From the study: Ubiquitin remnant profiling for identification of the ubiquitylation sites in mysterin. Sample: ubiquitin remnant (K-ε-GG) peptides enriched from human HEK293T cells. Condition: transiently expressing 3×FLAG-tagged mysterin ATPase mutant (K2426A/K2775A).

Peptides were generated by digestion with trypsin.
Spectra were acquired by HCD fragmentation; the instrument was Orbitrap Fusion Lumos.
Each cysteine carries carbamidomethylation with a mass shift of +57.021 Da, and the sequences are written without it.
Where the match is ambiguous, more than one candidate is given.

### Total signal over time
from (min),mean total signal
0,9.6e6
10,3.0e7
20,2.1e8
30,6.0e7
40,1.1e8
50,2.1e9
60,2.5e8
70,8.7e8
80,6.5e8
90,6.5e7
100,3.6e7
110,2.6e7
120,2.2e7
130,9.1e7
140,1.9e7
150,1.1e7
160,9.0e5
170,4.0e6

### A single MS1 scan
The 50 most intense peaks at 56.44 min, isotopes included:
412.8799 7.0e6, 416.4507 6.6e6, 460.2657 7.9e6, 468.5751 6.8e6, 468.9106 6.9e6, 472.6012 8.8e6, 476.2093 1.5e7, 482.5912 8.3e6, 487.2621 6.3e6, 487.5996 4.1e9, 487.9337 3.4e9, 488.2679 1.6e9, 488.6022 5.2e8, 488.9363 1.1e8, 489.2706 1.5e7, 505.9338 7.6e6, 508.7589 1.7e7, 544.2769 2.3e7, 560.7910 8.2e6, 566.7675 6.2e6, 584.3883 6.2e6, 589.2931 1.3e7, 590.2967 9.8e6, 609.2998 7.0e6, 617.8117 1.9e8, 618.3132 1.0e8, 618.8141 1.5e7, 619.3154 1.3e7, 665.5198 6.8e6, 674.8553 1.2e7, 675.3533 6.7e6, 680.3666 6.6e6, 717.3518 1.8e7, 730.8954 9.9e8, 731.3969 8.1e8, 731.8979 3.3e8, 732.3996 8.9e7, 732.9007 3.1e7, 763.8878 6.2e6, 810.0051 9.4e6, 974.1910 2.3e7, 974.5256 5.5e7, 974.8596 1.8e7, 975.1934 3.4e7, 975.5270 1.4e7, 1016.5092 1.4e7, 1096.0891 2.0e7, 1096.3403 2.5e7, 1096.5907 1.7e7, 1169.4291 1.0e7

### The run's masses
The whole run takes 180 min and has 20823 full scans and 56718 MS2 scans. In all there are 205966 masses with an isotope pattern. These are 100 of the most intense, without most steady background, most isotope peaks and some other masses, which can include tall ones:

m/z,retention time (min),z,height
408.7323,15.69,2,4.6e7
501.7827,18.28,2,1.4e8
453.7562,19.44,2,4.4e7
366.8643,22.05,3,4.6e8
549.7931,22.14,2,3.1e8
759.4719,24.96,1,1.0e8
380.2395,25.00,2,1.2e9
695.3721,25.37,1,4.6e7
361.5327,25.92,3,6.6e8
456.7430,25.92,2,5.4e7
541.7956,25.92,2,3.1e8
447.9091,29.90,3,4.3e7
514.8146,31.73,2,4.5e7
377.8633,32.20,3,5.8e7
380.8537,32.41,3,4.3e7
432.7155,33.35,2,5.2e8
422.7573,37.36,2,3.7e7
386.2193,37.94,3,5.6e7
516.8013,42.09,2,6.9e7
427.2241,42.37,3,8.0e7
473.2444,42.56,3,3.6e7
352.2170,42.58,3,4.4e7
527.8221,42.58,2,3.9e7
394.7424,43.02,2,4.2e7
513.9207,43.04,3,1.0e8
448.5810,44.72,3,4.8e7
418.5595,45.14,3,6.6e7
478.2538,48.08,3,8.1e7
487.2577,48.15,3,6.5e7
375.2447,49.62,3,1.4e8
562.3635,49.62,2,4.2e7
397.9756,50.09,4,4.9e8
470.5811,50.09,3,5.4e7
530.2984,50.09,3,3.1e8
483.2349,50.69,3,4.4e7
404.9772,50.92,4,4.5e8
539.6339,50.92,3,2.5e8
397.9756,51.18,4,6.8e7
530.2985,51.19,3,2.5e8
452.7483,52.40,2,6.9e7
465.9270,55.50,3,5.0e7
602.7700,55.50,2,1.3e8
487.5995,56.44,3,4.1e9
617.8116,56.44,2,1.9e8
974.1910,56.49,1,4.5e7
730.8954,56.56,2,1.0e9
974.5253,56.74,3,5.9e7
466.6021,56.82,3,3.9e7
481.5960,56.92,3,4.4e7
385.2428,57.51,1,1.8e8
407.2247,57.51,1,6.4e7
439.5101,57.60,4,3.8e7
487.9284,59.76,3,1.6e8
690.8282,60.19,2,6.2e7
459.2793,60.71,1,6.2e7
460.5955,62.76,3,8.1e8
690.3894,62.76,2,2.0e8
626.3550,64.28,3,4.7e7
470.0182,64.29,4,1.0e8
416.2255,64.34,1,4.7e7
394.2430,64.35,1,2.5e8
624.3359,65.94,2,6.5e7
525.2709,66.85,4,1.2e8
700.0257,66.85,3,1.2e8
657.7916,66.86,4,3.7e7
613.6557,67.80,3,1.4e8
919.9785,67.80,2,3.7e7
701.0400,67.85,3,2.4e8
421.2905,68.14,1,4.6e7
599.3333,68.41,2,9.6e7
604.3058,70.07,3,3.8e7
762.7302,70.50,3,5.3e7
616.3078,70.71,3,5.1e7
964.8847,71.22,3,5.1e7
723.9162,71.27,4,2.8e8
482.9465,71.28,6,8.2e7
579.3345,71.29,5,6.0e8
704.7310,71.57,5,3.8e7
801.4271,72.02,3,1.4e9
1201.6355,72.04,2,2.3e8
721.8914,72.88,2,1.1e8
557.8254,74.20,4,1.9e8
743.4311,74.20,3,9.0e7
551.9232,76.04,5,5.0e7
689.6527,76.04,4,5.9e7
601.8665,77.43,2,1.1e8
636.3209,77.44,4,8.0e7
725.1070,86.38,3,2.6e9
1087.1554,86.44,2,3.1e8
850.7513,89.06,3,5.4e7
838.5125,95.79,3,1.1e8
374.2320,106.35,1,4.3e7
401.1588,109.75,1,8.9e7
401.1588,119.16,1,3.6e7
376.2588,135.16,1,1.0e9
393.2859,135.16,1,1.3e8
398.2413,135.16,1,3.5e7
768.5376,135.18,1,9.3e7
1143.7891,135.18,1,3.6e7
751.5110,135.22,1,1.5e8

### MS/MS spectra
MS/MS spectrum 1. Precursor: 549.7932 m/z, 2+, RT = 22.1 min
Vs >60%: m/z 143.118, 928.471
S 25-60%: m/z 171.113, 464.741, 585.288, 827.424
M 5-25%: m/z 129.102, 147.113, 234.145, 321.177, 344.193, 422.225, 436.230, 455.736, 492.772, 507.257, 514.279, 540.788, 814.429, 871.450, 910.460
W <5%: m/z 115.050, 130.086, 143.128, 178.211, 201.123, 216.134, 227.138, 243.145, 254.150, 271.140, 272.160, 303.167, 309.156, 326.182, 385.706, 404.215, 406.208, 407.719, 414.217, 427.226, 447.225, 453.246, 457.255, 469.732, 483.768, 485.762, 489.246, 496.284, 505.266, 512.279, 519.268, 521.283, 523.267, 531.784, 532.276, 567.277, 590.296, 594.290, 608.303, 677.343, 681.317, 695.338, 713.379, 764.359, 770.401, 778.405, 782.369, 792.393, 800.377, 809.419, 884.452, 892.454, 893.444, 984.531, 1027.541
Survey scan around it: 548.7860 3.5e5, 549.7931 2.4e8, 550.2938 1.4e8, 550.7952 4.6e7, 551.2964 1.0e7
Assignment: AVTK(gg)YTSSK
Estimated confidence: almost certain
Runners-up: none close
Peaks accounted for:
147.113	y1
234.145	y2
321.177	y3
422.225	y4
585.288	y5
827.424	y6
414.217	y6(2+)
928.471	y7
464.741	y7(2+)
1027.541	y8
514.279	y8(2+)
171.113	b2
272.160	b3
778.405	b6
129.102	y1-H2O
130.086	y1-NH3
216.134	y2-H2O
303.167	y3-H2O
404.215	y4-H2O
567.277	y5-H2O
809.419	y6-H2O
910.460	y7-H2O
455.736	y7-H2O(2+)
505.266	y8-H2O(2+)
254.150	b3-H2O
496.284	b4-H2O
143.118	a2
540.788	p-H2O(2+)
201.123	internal VT
326.182	internal TK(gg)-H2O
344.193	internal TK(gg)
406.208	internal K(gg)Y
489.246	internal TK(gg)Y-H2O
507.257	internal TK(gg)Y
594.290	internal K(gg)YTS
608.303	internal TK(gg)YT

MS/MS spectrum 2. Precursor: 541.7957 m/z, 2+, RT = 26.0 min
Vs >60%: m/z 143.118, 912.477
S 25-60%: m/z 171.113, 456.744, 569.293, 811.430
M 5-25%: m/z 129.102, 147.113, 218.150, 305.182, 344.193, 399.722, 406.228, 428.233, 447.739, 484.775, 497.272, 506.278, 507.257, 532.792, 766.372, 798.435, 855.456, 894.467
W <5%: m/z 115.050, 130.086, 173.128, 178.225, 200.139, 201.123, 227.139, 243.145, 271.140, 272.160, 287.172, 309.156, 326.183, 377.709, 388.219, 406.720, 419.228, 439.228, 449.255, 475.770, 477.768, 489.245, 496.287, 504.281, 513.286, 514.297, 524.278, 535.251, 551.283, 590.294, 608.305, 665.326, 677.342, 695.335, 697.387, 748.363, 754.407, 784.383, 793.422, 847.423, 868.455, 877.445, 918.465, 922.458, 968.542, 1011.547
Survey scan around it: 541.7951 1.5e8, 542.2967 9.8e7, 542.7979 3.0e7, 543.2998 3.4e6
Assignment: AVTK(gg)YTSAK
Estimated confidence: almost certain
Runners-up: none close
Peaks accounted for:
147.113	y1
218.150	y2
305.182	y3
406.228	y4
569.293	y5
811.430	y6
912.477	y7
456.744	y7(2+)
1011.547	y8
506.278	y8(2+)
171.113	b2
272.160	b3
514.297	b4
129.102	y1-H2O
130.086	y1-NH3
200.139	y2-H2O
201.123	y2-NH3
287.172	y3-H2O
388.219	y4-H2O
551.283	y5-H2O
793.422	y6-H2O
894.467	y7-H2O
447.739	y7-H2O(2+)
496.287	b4-H2O
497.272	b4-NH3
847.423	b7-H2O
918.465	b8-H2O
143.118	a2
532.792	p-H2O(2+)
326.183	internal TK(gg)-H2O
344.193	internal TK(gg)
489.245	internal TK(gg)Y-H2O
507.257	internal TK(gg)Y
608.305	internal TK(gg)YT

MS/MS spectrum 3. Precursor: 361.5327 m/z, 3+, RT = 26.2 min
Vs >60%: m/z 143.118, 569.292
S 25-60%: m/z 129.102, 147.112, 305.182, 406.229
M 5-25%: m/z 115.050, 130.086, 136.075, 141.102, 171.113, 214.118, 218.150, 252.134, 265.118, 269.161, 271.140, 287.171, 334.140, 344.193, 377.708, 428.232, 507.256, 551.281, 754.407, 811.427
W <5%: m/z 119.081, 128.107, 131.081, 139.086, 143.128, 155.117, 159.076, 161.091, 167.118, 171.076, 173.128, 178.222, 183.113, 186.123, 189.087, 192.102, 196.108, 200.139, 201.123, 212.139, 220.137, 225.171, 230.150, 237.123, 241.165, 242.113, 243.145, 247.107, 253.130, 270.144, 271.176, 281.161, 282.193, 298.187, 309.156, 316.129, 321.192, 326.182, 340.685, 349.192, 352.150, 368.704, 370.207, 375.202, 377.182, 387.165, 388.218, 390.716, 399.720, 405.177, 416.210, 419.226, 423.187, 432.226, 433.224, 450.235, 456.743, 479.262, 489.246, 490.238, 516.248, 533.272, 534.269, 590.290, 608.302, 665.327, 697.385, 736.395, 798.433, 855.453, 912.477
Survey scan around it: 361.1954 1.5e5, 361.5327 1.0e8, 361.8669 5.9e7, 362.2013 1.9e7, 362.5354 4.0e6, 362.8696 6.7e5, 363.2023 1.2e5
Assignment: GIGTPQPDVAK
Estimated confidence: almost certain
Runners-up: none close
Peaks accounted for:
147.112	y1
218.150	y2
754.407	y7
377.708	y7(2+)
855.453	y8
428.232	y8(2+)
912.477	y9
456.743	y9(2+)
171.113	b2
129.102	y1-H2O
130.086	y1-NH3
201.123	y2-NH3
736.395	y7-H2O
368.704	y7-H2O(2+)
419.226	y8-H2O(2+)
143.118	a2
200.139	a3
608.302	internal PQPDVA

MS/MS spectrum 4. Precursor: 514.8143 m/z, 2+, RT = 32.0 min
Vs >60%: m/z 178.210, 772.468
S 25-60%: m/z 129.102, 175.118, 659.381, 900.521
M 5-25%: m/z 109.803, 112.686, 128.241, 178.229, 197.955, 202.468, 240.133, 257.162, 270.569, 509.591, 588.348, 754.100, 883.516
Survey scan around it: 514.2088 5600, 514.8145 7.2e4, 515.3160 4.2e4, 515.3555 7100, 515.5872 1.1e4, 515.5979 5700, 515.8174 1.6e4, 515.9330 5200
Assignment: KAGLNVK(gg)GK
Estimated confidence: more likely than not
Runners-up: KAGLNVKGK(gg) [less likely]
Same sequence; the site is what is uncertain.
Peaks accounted for (best match):
659.381	y5
772.468	y6
900.521	y8
257.162	b3
129.102	y1-H2O
883.516	y8-NH3
240.133	b3-NH3

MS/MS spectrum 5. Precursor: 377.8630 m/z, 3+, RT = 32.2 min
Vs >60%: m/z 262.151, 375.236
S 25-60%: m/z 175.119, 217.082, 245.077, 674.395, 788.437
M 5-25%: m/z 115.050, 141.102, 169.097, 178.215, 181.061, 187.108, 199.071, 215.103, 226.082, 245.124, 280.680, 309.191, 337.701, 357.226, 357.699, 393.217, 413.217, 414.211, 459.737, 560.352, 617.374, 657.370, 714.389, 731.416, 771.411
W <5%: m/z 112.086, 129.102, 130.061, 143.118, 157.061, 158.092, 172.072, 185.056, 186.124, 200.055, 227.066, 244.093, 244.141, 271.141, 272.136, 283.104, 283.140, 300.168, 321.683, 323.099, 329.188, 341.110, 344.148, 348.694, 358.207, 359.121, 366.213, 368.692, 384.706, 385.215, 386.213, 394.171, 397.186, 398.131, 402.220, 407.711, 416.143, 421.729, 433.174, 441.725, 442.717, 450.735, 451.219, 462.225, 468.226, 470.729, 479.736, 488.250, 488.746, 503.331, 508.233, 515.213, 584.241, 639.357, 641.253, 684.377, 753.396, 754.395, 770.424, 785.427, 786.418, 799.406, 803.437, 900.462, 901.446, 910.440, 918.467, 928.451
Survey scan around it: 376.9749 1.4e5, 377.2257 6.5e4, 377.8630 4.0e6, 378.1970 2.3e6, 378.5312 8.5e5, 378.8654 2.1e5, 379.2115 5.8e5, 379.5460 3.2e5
Assignment: VDENGK(gg)ISR
Estimated confidence: almost certain
Runners-up: none close
Peaks accounted for:
175.119	y1
262.151	y2
375.236	y3
617.374	y4
309.191	y4(2+)
674.395	y5
337.701	y5(2+)
788.437	y6
215.103	b2
344.148	b3
515.213	b5
158.092	y1-NH3
244.141	y2-H2O
245.124	y2-NH3
357.226	y3-H2O
358.207	y3-NH3
657.370	y5-NH3
329.188	y5-NH3(2+)
770.424	y6-H2O
771.411	y6-NH3
386.213	y6-NH3(2+)
900.462	y7-NH3
450.735	y7-NH3(2+)
187.108	a2
172.072	internal NG
217.082	internal DE-CO
226.082	internal EN-H2O
227.066	internal DE-H2O
244.093	internal EN
245.077	internal DE
300.168	internal GK(gg)
341.110	internal DEN-H2O
359.121	internal DEN
414.211	internal NGK(gg)
416.143	internal DENG
112.086	Imm-R-NH3

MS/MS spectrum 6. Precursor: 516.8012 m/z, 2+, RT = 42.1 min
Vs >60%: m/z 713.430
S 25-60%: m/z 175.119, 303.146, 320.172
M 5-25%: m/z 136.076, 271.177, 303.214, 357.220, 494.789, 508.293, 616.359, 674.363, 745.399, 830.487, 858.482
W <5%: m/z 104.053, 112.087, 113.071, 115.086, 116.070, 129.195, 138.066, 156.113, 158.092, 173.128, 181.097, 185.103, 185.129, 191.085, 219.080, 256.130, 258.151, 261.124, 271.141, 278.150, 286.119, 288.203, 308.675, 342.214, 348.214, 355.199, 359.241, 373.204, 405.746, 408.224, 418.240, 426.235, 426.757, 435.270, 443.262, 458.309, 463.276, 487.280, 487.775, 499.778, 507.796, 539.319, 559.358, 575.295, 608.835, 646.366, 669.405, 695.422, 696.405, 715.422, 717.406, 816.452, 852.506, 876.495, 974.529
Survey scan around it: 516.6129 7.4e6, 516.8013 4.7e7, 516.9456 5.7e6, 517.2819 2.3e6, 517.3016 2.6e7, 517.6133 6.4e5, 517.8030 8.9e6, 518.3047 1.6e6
Assignment: YRPGTVALR
Estimated confidence: almost certain
Runners-up: none close
Peaks accounted for:
175.119	y1
288.203	y2
359.241	y3
458.309	y4
559.358	y5
713.430	y7
357.220	y7(2+)
435.270	y8(2+)
320.172	b2
575.295	b5
674.363	b6
745.399	b7
373.204	b7(2+)
858.482	b8
158.092	y1-NH3
271.177	y2-NH3
342.214	y3-NH3
695.422	y7-H2O
696.405	y7-NH3
348.214	y7-H2O(2+)
852.506	y8-NH3
426.757	y8-NH3(2+)
303.146	b2-NH3
646.366	a6
717.406	a7
830.487	a8
507.796	p-H2O(2+)
508.293	p-NH3(2+)
185.129	internal AL
256.130	internal PGT
355.199	internal PGTV
426.235	internal PGTVA
539.319	internal PGTVAL
112.087	Imm-R-NH3
136.076	Imm-Y

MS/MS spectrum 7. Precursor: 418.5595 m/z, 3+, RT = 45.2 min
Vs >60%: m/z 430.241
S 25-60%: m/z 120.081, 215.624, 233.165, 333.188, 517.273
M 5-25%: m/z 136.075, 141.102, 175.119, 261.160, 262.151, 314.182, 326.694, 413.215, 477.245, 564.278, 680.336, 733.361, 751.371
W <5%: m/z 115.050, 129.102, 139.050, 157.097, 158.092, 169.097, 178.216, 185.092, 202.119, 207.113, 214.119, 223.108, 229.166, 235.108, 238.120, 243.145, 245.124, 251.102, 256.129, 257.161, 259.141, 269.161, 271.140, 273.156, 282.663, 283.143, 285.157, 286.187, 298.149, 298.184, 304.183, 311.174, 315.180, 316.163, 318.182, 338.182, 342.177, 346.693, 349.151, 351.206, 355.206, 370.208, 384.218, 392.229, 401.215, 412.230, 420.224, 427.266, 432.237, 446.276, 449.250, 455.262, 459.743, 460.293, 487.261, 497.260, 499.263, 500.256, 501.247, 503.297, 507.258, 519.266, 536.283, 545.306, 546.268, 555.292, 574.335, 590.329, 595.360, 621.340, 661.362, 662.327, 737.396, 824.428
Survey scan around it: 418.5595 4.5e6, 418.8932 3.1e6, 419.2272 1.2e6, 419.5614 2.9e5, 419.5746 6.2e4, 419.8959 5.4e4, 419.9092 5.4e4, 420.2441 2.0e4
Assignment: FLK(gg)AYSPASR
Estimated confidence: almost certain
Runners-up: none close
Peaks accounted for:
175.119	y1
262.151	y2
333.188	y3
430.241	y4
215.624	y4(2+)
517.273	y5
259.141	y5(2+)
680.336	y6
751.371	y7
497.260	y8(2+)
261.160	b2
503.297	b3
574.335	b4
737.396	b5
824.428	b6
158.092	y1-NH3
245.124	y2-NH3
315.180	y3-H2O
316.163	y3-NH3
412.230	y4-H2O
413.215	y4-NH3
207.113	y4-NH3(2+)
499.263	y5-H2O
662.327	y6-H2O
733.361	y7-H2O
233.165	a2
141.102	internal PA-CO
157.097	internal SP-CO
169.097	internal PA
185.092	internal SP
223.108	internal YS-CO
235.108	internal AY
238.120	internal SPA-H2O
251.102	internal YS
256.129	internal SPA
286.187	internal K(gg)A-CO
314.182	internal K(gg)A
427.266	internal LK(gg)A
477.245	internal K(gg)AY
564.278	internal K(gg)AYS
590.329	internal LK(gg)AY
120.081	Imm-F
136.075	Imm-Y

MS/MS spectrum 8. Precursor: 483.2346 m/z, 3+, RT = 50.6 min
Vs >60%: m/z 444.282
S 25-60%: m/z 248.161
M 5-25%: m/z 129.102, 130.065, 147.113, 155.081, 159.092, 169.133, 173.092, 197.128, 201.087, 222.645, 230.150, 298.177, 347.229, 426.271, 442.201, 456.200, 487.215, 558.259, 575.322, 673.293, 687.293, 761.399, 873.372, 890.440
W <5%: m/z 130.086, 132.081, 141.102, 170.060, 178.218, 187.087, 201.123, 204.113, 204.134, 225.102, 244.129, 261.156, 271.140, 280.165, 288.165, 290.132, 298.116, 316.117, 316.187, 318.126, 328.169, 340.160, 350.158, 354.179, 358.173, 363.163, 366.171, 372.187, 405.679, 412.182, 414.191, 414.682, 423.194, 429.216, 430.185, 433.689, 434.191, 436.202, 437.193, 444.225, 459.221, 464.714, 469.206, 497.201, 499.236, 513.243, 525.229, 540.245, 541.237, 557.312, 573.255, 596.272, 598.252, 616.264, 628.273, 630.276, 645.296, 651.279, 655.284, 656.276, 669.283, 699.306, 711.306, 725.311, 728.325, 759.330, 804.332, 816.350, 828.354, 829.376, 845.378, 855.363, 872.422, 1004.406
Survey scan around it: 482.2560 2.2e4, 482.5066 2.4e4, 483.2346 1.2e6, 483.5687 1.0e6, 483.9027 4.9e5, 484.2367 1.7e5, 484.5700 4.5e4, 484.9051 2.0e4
Assignment: AEDK(gg)EWMPVTK
Estimated confidence: almost certain
Runners-up: none close
Peaks accounted for:
147.113	y1
248.161	y2
347.229	y3
444.282	y4
222.645	y4(2+)
575.322	y5
288.165	y5(2+)
761.399	y6
890.440	y7
201.087	b2
316.117	b3
558.259	b4
687.293	b5
873.372	b6
437.193	b6(2+)
1004.406	b7
129.102	y1-H2O
130.086	y1-NH3
230.150	y2-H2O
426.271	y4-H2O
557.312	y5-H2O
540.245	b4-H2O
669.283	b5-H2O
855.363	b6-H2O
173.092	a2
845.378	a6
169.133	internal PV-CO
197.128	internal PV
201.123	internal VT
280.165	internal PVT-H2O
290.132	internal WM-CO
298.177	internal PVT
318.126	internal WM
328.169	internal MPV
354.179	internal K(gg)E-H2O
358.173	internal DK(gg)
372.187	internal K(gg)E
429.216	internal MPVT
469.206	internal EDK(gg)-H2O
487.215	internal EDK(gg)
673.293	internal DK(gg)EW
159.092	Imm-W

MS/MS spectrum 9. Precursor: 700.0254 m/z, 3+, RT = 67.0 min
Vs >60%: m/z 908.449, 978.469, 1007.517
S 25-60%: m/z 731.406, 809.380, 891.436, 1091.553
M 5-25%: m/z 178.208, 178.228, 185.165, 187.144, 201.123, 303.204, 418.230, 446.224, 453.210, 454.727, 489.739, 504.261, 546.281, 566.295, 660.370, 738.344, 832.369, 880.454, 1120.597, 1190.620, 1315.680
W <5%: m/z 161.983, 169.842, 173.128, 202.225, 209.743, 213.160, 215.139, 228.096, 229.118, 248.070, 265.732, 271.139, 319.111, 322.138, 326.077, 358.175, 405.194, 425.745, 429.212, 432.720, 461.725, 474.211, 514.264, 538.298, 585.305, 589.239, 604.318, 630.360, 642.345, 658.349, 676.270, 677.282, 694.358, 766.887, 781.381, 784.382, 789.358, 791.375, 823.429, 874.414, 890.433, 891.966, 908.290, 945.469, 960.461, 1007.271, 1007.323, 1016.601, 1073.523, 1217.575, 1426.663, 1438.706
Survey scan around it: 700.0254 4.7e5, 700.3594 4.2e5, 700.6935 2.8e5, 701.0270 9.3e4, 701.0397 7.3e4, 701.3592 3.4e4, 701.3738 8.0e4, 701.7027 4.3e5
Assignment: DLSHIGDAVVISCAK(gg)DGVK
Estimated confidence: almost certain
Runners-up: none close
Peaks accounted for:
303.204	y3
418.230	y4
660.370	y5
731.406	y6
891.436	y7
446.224	y7(2+)
978.469	y8
489.739	y8(2+)
1091.553	y9
546.281	y9(2+)
1190.620	y10
766.887	y14(2+)
823.429	y15(2+)
891.966	y16(2+)
229.118	b2
453.210	b4
566.295	b5
738.344	b7
809.380	b8
405.194	b8(2+)
908.449	b9
454.727	b9(2+)
1007.517	b10
504.261	b10(2+)
1120.597	b11
604.318	b12(2+)
1438.706	b14
874.414	y7-NH3
960.461	y8-H2O
791.375	b8-H2O
890.433	b9-H2O
201.123	a2
538.298	a5
781.381	a8
880.454	a9
185.165	internal VI-CO
213.160	internal VI
248.070	internal SC
358.175	internal K(gg)D
429.212	internal AK(gg)D
474.211	internal CAK(gg)
514.264	internal K(gg)DGV
589.239	internal CAK(gg)D

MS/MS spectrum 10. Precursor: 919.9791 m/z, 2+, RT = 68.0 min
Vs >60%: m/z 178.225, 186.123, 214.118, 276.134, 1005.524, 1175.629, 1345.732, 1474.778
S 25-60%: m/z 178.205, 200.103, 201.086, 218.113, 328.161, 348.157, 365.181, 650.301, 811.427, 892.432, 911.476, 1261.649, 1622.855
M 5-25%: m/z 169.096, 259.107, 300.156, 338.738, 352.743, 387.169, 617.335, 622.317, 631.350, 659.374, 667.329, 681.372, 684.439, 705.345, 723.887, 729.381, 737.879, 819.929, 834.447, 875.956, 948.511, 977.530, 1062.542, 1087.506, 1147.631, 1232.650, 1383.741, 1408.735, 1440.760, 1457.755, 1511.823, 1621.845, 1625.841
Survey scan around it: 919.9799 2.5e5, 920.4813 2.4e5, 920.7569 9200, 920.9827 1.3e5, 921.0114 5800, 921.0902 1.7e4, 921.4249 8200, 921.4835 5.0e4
Assignment: NVNAGGHK(gg)LGLGLEFQA
Estimated confidence: almost certain
Runners-up: none close
Peaks accounted for:
218.113	y2
365.181	y3
1383.741	y12
1440.760	y13
1625.841	y15
214.118	b2
328.161	b3
650.301	b7
892.432	b8
1005.524	b9
1062.542	b10
1175.629	b11
1232.650	b12
1345.732	b13
1474.778	b14
1621.845	b15
811.427	b15(2+)
200.103	y2-H2O
201.086	y2-NH3
348.157	y3-NH3
1457.755	b14-NH3
729.381	b14-NH3(2+)
186.123	a2
977.530	a9
1147.631	a11
911.476	p-NH3(2+)
276.134	internal FQ
300.156	internal GLE
1622.855	b15+i

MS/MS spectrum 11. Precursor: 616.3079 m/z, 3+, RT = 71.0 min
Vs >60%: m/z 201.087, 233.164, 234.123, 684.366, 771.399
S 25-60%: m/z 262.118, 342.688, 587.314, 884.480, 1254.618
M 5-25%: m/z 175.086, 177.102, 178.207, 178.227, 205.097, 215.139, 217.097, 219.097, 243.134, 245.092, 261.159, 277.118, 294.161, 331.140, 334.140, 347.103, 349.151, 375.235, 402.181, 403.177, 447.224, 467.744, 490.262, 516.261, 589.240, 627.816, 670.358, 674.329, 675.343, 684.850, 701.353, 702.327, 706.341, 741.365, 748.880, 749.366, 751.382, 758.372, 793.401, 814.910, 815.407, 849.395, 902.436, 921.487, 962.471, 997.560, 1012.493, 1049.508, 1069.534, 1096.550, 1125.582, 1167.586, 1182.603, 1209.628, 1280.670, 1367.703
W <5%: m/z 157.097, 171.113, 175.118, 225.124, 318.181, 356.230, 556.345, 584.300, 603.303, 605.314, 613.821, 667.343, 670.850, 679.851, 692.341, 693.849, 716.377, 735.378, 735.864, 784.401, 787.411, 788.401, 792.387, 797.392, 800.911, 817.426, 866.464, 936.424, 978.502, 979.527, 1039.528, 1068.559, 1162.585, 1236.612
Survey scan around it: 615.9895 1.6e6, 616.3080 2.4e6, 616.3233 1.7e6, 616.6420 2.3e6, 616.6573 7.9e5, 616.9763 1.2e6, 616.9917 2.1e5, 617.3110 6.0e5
Assignment: NFSAGGHK(gg)VGLGFELEA
Estimated confidence: almost certain
Runners-up: none close
Peaks accounted for:
219.097	y2
793.401	y15(2+)
262.118	b2
349.151	b3
1012.493	b9
1182.603	b11
693.849	b13(2+)
758.372	b14(2+)
814.910	b15(2+)
201.087	y2-H2O
784.401	y15-H2O(2+)
245.092	b2-NH3
331.140	b3-H2O
402.181	b4-H2O
684.850	b13-H2O(2+)
749.366	b14-H2O(2+)
234.123	a2
318.181	internal LGF
334.140	internal GFE
447.224	internal LGFE

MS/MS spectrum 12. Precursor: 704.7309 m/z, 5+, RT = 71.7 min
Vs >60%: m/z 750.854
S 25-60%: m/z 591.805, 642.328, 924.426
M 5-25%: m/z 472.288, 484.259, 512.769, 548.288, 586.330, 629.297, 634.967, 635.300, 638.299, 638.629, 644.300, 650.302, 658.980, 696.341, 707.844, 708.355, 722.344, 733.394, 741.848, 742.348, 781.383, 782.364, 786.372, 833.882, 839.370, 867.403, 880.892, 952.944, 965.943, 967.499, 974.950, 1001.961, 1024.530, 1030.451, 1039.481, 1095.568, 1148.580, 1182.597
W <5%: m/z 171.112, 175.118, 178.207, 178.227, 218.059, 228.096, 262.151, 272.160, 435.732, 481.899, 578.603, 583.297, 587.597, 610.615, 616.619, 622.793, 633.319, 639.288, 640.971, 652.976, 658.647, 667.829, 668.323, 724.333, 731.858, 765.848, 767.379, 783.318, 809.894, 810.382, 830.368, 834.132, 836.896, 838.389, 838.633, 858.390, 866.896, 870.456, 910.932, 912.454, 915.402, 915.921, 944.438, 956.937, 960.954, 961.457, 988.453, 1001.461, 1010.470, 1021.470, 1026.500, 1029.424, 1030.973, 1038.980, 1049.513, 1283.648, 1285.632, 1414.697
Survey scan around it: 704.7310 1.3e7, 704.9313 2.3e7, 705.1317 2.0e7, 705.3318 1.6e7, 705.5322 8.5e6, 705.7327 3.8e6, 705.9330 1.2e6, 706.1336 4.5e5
Assignment: GLTEGLHGFHVHEFGDNTAGCTSAGPHFNPLSR
Estimated confidence: almost certain
Runners-up: none close
Peaks accounted for:
175.118	y1
262.151	y2
472.288	y4
586.330	y5
733.394	y6
870.456	y7
435.732	y7(2+)
484.259	y8(2+)
1024.530	y9
512.769	y9(2+)
1095.568	y10
548.288	y10(2+)
1182.597	y11
591.805	y11(2+)
1283.648	y12
642.328	y12(2+)
722.344	y13(2+)
481.899	y13(3+)
750.854	y14(2+)
786.372	y15(2+)
836.896	y16(2+)
1021.470	y28(3+)
171.112	b2
272.160	b3
912.454	b9
1049.513	b10
1148.580	b11
1285.632	b12
1414.697	b13
707.844	b13(2+)
781.383	b14(2+)
809.894	b15(2+)
867.403	b16(2+)
578.603	b16(3+)
924.426	b17(2+)
616.619	b17(3+)
974.950	b18(2+)
650.302	b18(3+)
1010.470	b19(2+)
1038.980	b20(2+)
583.297	y11-NH3(2+)
633.319	y12-H2O(2+)
741.848	y14-H2O(2+)
858.390	b16-H2O(2+)
915.921	b17-NH3(2+)
965.943	b18-H2O(2+)
1001.461	b19-H2O(2+)
1001.961	b19-NH3(2+)
218.059	internal GC
742.348	y14-H2O(2+)+i
1039.481	b20(2+)+i

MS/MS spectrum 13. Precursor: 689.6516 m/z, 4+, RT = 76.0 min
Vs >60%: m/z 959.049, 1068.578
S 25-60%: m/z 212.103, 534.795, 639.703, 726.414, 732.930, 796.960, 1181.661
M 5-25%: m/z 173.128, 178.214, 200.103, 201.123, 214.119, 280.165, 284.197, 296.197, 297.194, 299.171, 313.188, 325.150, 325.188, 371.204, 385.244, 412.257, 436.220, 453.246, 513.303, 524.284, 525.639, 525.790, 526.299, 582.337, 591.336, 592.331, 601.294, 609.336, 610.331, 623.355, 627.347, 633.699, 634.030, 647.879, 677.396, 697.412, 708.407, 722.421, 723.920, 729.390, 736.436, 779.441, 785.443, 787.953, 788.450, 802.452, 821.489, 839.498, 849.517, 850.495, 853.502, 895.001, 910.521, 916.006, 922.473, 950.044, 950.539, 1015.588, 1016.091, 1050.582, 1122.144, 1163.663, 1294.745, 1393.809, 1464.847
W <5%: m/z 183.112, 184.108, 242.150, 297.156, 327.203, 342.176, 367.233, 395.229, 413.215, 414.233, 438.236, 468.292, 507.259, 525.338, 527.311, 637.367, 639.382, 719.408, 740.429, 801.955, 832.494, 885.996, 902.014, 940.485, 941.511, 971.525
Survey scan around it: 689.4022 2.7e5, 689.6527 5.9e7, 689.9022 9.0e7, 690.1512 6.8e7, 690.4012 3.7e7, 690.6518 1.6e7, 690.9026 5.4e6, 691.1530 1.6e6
Assignment: VTIAQGGVLPNIQAVLLPK(gg)KTESHK
Estimated confidence: almost certain
Runners-up: none close
Peaks accounted for:
371.204	y3
601.294	y5
729.390	y6
971.525	y7
1068.578	y8
534.795	y8(2+)
1181.661	y9
591.336	y9(2+)
1294.745	y10
647.879	y10(2+)
1393.809	y11
697.412	y11(2+)
1464.847	y12
732.930	y12(2+)
796.960	y13(2+)
853.502	y14(2+)
910.521	y15(2+)
959.049	y16(2+)
639.703	y16(3+)
1015.588	y17(2+)
677.396	y17(3+)
1122.144	y20(2+)
201.123	b2
385.244	b4
513.303	b5
627.347	b7
726.414	b8
839.498	b9
525.790	y8-H2O(2+)
723.920	y12-H2O(2+)
787.953	y13-H2O(2+)
788.450	y13-NH3(2+)
902.014	y15-NH3(2+)
950.044	y16-H2O(2+)
950.539	y16-NH3(2+)
183.112	b2-H2O
296.197	b3-H2O
367.233	b4-H2O
609.336	b7-H2O
708.407	b8-H2O
821.489	b9-H2O
173.128	a2
184.108	internal PN-CO
200.103	internal AQ
212.103	internal PN
214.119	internal GGV
242.150	internal IQ
284.197	internal AVL
299.171	internal QAV
313.188	internal IAQ
325.188	internal LPN
327.203	internal GGVL
342.176	internal QGGV
412.257	internal IQAV
414.233	internal TIAQ
453.246	internal PNIQ
468.292	internal PK(gg)K
524.284	internal PNIQA
623.355	internal PNIQAV
1016.091	y17(2+)+i

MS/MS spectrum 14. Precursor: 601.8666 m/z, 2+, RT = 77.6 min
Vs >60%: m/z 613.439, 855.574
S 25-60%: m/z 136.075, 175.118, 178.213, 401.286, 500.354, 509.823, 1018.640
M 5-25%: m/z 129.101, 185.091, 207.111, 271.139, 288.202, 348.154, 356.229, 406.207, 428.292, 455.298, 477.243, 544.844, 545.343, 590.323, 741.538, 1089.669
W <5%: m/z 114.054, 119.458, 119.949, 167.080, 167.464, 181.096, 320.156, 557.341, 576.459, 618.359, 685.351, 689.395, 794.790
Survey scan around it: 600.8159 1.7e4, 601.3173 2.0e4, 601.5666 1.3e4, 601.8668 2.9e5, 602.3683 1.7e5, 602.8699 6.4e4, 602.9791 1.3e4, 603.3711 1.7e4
Assignment: (ac)-AAYK(gg)LVLIR
Estimated confidence: almost certain
Runners-up: none close
Peaks accounted for:
175.118	y1
288.202	y2
401.286	y3
500.354	y4
613.439	y5
855.574	y6
428.292	y6(2+)
1018.640	y7
509.823	y7(2+)
1089.669	y8
545.343	y8(2+)
114.054	b1
185.091	b2
348.154	b3
167.080	b2-H2O
320.156	a3
356.229	internal K(gg)L
406.207	internal YK(gg)
455.298	internal K(gg)LV
477.243	internal AYK(gg)
618.359	internal YK(gg)LV
136.075	Imm-Y

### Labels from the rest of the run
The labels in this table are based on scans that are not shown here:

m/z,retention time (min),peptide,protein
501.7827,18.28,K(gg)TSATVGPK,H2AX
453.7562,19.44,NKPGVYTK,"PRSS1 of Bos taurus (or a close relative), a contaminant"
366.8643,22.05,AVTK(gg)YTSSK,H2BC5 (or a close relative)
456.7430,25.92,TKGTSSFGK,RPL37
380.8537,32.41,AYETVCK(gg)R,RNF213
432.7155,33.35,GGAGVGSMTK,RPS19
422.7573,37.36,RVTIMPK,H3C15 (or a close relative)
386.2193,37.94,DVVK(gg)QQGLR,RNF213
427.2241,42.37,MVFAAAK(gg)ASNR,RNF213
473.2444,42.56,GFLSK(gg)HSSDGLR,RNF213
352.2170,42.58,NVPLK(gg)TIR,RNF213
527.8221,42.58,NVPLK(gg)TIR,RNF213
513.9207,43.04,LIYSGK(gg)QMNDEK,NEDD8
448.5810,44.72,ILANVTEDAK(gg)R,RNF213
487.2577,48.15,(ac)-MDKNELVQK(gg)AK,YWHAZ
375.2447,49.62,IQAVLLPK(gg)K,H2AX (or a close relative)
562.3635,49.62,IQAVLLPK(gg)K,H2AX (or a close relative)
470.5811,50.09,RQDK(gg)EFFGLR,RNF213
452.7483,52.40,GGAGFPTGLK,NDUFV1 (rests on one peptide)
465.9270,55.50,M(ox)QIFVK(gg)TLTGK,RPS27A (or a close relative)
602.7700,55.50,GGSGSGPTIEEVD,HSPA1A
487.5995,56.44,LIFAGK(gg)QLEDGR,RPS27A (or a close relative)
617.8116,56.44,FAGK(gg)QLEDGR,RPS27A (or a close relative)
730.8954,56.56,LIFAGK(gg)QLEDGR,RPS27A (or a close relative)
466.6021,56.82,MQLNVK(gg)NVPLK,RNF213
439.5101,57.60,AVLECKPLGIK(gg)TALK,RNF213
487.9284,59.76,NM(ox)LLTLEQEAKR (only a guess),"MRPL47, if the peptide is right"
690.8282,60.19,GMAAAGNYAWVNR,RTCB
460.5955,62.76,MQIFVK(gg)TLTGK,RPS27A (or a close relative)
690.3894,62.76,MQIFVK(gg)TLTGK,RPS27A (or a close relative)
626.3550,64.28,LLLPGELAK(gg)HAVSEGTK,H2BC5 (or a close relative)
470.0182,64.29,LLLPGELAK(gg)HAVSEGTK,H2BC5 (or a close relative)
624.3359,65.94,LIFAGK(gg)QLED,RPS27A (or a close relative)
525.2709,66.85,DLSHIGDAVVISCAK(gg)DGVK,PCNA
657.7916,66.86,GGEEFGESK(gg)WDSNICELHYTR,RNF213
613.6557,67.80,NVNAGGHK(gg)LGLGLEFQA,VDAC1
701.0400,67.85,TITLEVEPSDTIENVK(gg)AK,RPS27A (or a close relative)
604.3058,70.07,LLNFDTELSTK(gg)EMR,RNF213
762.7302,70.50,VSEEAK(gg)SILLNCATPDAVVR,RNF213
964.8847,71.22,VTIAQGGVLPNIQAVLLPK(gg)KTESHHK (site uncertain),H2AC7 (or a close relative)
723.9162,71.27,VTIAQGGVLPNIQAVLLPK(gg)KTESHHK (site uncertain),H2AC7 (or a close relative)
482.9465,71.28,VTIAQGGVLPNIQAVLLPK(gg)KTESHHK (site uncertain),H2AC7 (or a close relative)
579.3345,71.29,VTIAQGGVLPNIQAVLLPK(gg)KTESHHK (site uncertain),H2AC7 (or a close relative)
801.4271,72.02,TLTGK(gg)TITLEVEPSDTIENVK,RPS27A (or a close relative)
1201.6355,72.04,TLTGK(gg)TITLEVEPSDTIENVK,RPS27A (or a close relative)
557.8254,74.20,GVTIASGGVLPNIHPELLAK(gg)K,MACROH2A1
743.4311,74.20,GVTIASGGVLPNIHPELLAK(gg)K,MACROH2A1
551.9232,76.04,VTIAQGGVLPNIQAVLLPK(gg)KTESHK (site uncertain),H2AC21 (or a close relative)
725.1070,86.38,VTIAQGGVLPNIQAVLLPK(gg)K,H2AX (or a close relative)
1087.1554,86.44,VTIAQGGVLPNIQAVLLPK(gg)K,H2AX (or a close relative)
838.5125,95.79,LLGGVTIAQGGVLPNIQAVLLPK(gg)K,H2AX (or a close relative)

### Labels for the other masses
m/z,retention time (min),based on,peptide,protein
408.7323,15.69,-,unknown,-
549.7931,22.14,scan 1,AVTK(gg)YTSSK,H2BC5 (or a close relative)
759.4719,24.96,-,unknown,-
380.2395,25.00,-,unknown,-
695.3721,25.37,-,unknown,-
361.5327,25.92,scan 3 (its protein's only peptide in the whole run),GIGTPQPDVAK,ZHX2 (rests on one peptide)
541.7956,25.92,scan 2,AVTK(gg)YTSAK,H2BC12 (or a close relative)
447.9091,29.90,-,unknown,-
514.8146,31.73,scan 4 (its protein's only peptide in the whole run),KAGLNVK(gg)GK (site uncertain),PHEX (rests on one peptide)
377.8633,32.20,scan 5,VDENGK(gg)ISR,RPS27A
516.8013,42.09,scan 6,YRPGTVALR,H3C15 (or a close relative)
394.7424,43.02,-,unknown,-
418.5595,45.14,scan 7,FLK(gg)AYSPASR,RNF213
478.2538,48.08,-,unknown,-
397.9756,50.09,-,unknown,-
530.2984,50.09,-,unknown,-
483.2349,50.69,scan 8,AEDK(gg)EWMPVTK,RPS2
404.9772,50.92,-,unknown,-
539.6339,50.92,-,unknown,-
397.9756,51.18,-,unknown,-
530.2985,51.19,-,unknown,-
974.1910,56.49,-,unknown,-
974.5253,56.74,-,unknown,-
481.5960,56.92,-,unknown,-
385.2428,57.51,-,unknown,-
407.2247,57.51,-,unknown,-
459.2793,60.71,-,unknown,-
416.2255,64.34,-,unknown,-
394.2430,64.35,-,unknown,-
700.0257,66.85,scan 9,DLSHIGDAVVISCAK(gg)DGVK,PCNA
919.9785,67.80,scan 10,NVNAGGHK(gg)LGLGLEFQA,VDAC1
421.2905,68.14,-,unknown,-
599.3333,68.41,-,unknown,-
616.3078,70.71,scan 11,NFSAGGHK(gg)VGLGFELEA,VDAC3
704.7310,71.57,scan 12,GLTEGLHGFHVHEFGDNTAGCTSAGPHFNPLSR,SOD1
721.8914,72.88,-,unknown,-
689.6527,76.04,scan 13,VTIAQGGVLPNIQAVLLPK(gg)KTESHK,H2AC21 (or a close relative)
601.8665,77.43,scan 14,(ac)-AAYK(gg)LVLIR,PGAM1 (or a close relative)
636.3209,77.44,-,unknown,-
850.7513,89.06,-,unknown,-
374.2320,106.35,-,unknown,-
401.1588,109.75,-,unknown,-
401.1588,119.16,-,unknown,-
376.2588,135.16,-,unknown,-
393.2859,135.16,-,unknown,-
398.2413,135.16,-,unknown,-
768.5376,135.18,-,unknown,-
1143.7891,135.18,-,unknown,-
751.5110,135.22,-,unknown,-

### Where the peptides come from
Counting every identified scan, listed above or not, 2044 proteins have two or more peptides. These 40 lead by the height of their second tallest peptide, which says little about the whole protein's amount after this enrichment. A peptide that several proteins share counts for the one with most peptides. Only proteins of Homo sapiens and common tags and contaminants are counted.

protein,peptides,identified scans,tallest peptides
"Ubiquitin-ribosomal protein eS31 fusion protein (RPS27A, P62979)",46,507,4.1e9 1.4e9 1.3e9
"Histone H2AX (H2AX, P16104)",27,123,2.6e9 1.4e8 1.1e8
"Histone H2B type 1-D (H2BC5, P58876)",24,98,4.6e8 1.0e8 3.6e7
"E3 ubiquitin-protein ligase RNF213 (RNF213, Q63HN8)",381,1283,8.0e7 6.6e7 5.6e7
"Heat shock 70 kDa protein 1A (HSPA1A, P0DMV8)",48,130,1.3e8 6.1e7 3.2e7
"Histone H3.2 (H3C15, Q71DI3) (or a close relative)",16,26,6.9e7 3.7e7 1.4e7
"Core histone macro-H2A.1 (MACROH2A1, O75367)",23,75,1.9e8 2.3e7 2.2e7
"Ubiquitin-like protein NEDD8 (NEDD8, Q15843)",12,48,1.0e8 2.3e7 9.3e6
"Tubulin alpha-1A chain (TUBA1A, Q71U36) (or a close relative)",36,135,3.2e7 2.0e7 1.4e7
"Serine protease 1 (PRSS1, P00760, Bos taurus), a common contaminant",7,22,4.4e7 2.0e7 1.1e7
"Transitional endoplasmic reticulum ATPase (VCP, P55072)",40,81,2.0e7 1.7e7 1.5e7
"Proteasomal ubiquitin receptor ADRM1 (ADRM1, Q16186)",8,21,2.2e7 1.6e7 5.7e6
"Small ribosomal subunit protein uS5 (RPS2, P15880)",17,36,4.4e7 1.4e7 6.7e6
"Actin, cytoplasmic 2 (ACTG1, P63261)",32,110,2.0e7 1.3e7 7.2e6
"Small ribosomal subunit protein uS10 (RPS20, P60866)",6,11,1.5e7 1.3e7 7.5e6
"14-3-3 protein zeta/delta (YWHAZ, P63104)",16,32,6.5e7 1.2e7 6.6e6
"Small ubiquitin-related modifier 2 (SUMO2, P61956)",9,22,1.3e7 1.2e7 6.1e6
"SERPINE1 mRNA-binding protein 1 (SERBP1, Q8NC51)",11,21,1.9e7 1.2e7 4.8e5
"Elongation factor 1-alpha 1 (EEF1A1, P68104) (or a close relative)",41,160,1.1e7 1.1e7 9.1e6
"Histone H1.4 (H1-4, P10412)",25,53,4.2e7 1.1e7 9.9e6
"14-3-3 protein epsilon (YWHAE, P62258)",22,34,1.8e7 1.1e7 3.3e6
"Histone H2A.Z (H2AZ1, P0C0S5)",4,10,3.2e7 1.0e7 1.6e6
"Eukaryotic initiation factor 4A-I (EIF4A1, P60842)",30,87,1.0e7 9.6e6 8.5e6
"Transmembrane and ubiquitin-like domain-containing protein 1 (TMUB1, Q9BVT8)",2,10,9.5e6 8.7e6
"L-lactate dehydrogenase B chain (LDHB, P07195)",16,27,2.3e7 8.3e6 2.8e6
"Tubulin beta chain (TUBB, P07437)",30,104,1.4e7 8.2e6 7.0e6
"E3 ubiquitin-protein ligase ARIH1 (ARIH1, Q9Y4X5)",7,23,9.3e6 8.0e6 4.4e5
"Heat shock cognate 71 kDa protein (HSPA8, P11142)",39,86,1.1e7 7.5e6 4.0e6
"Ubiquitin-conjugating enzyme E2 N (UBE2N, P61088)",5,13,8.1e6 7.2e6 3.7e5
"Heat shock protein HSP 90-beta (HSP90AB1, P08238)",56,108,1.1e7 7.1e6 5.9e6
"Proliferating cell nuclear antigen (PCNA, P12004)",11,40,1.2e8 6.5e6 1.9e6
"Histone H4 (H4C1, P62805)",19,50,5.8e7 6.0e6 5.5e6
"Heterogeneous nuclear ribonucleoprotein U (HNRNPU, Q00839)",44,80,1.4e7 5.9e6 3.6e6
"Heterogeneous nuclear ribonucleoproteins A2/B1 (HNRNPA2B1, P22626)",19,40,1.3e7 5.9e6 2.2e6
"Histone H2B type 1-K (H2BC12, O60814) (or a close relative)",4,26,3.1e8 5.9e6 2.2e6
"Small ribosomal subunit protein eS10 (RPS10, P46783)",10,29,7.3e6 5.7e6 2.2e6
"Proteasome subunit alpha type-6 (PSMA6, P60900)",8,12,1.1e7 5.7e6 3.6e5
"Carbonic anhydrase 2 (CA2, P00918)",13,43,2.2e7 5.6e6 8.4e5
"Heterogeneous nuclear ribonucleoproteins C1/C2 (HNRNPC, P07910)",19,28,9.0e6 5.5e6 1.5e6
"Fatty acid synthase (FASN, P49327)",61,84,1.0e7 5.4e6 3.4e6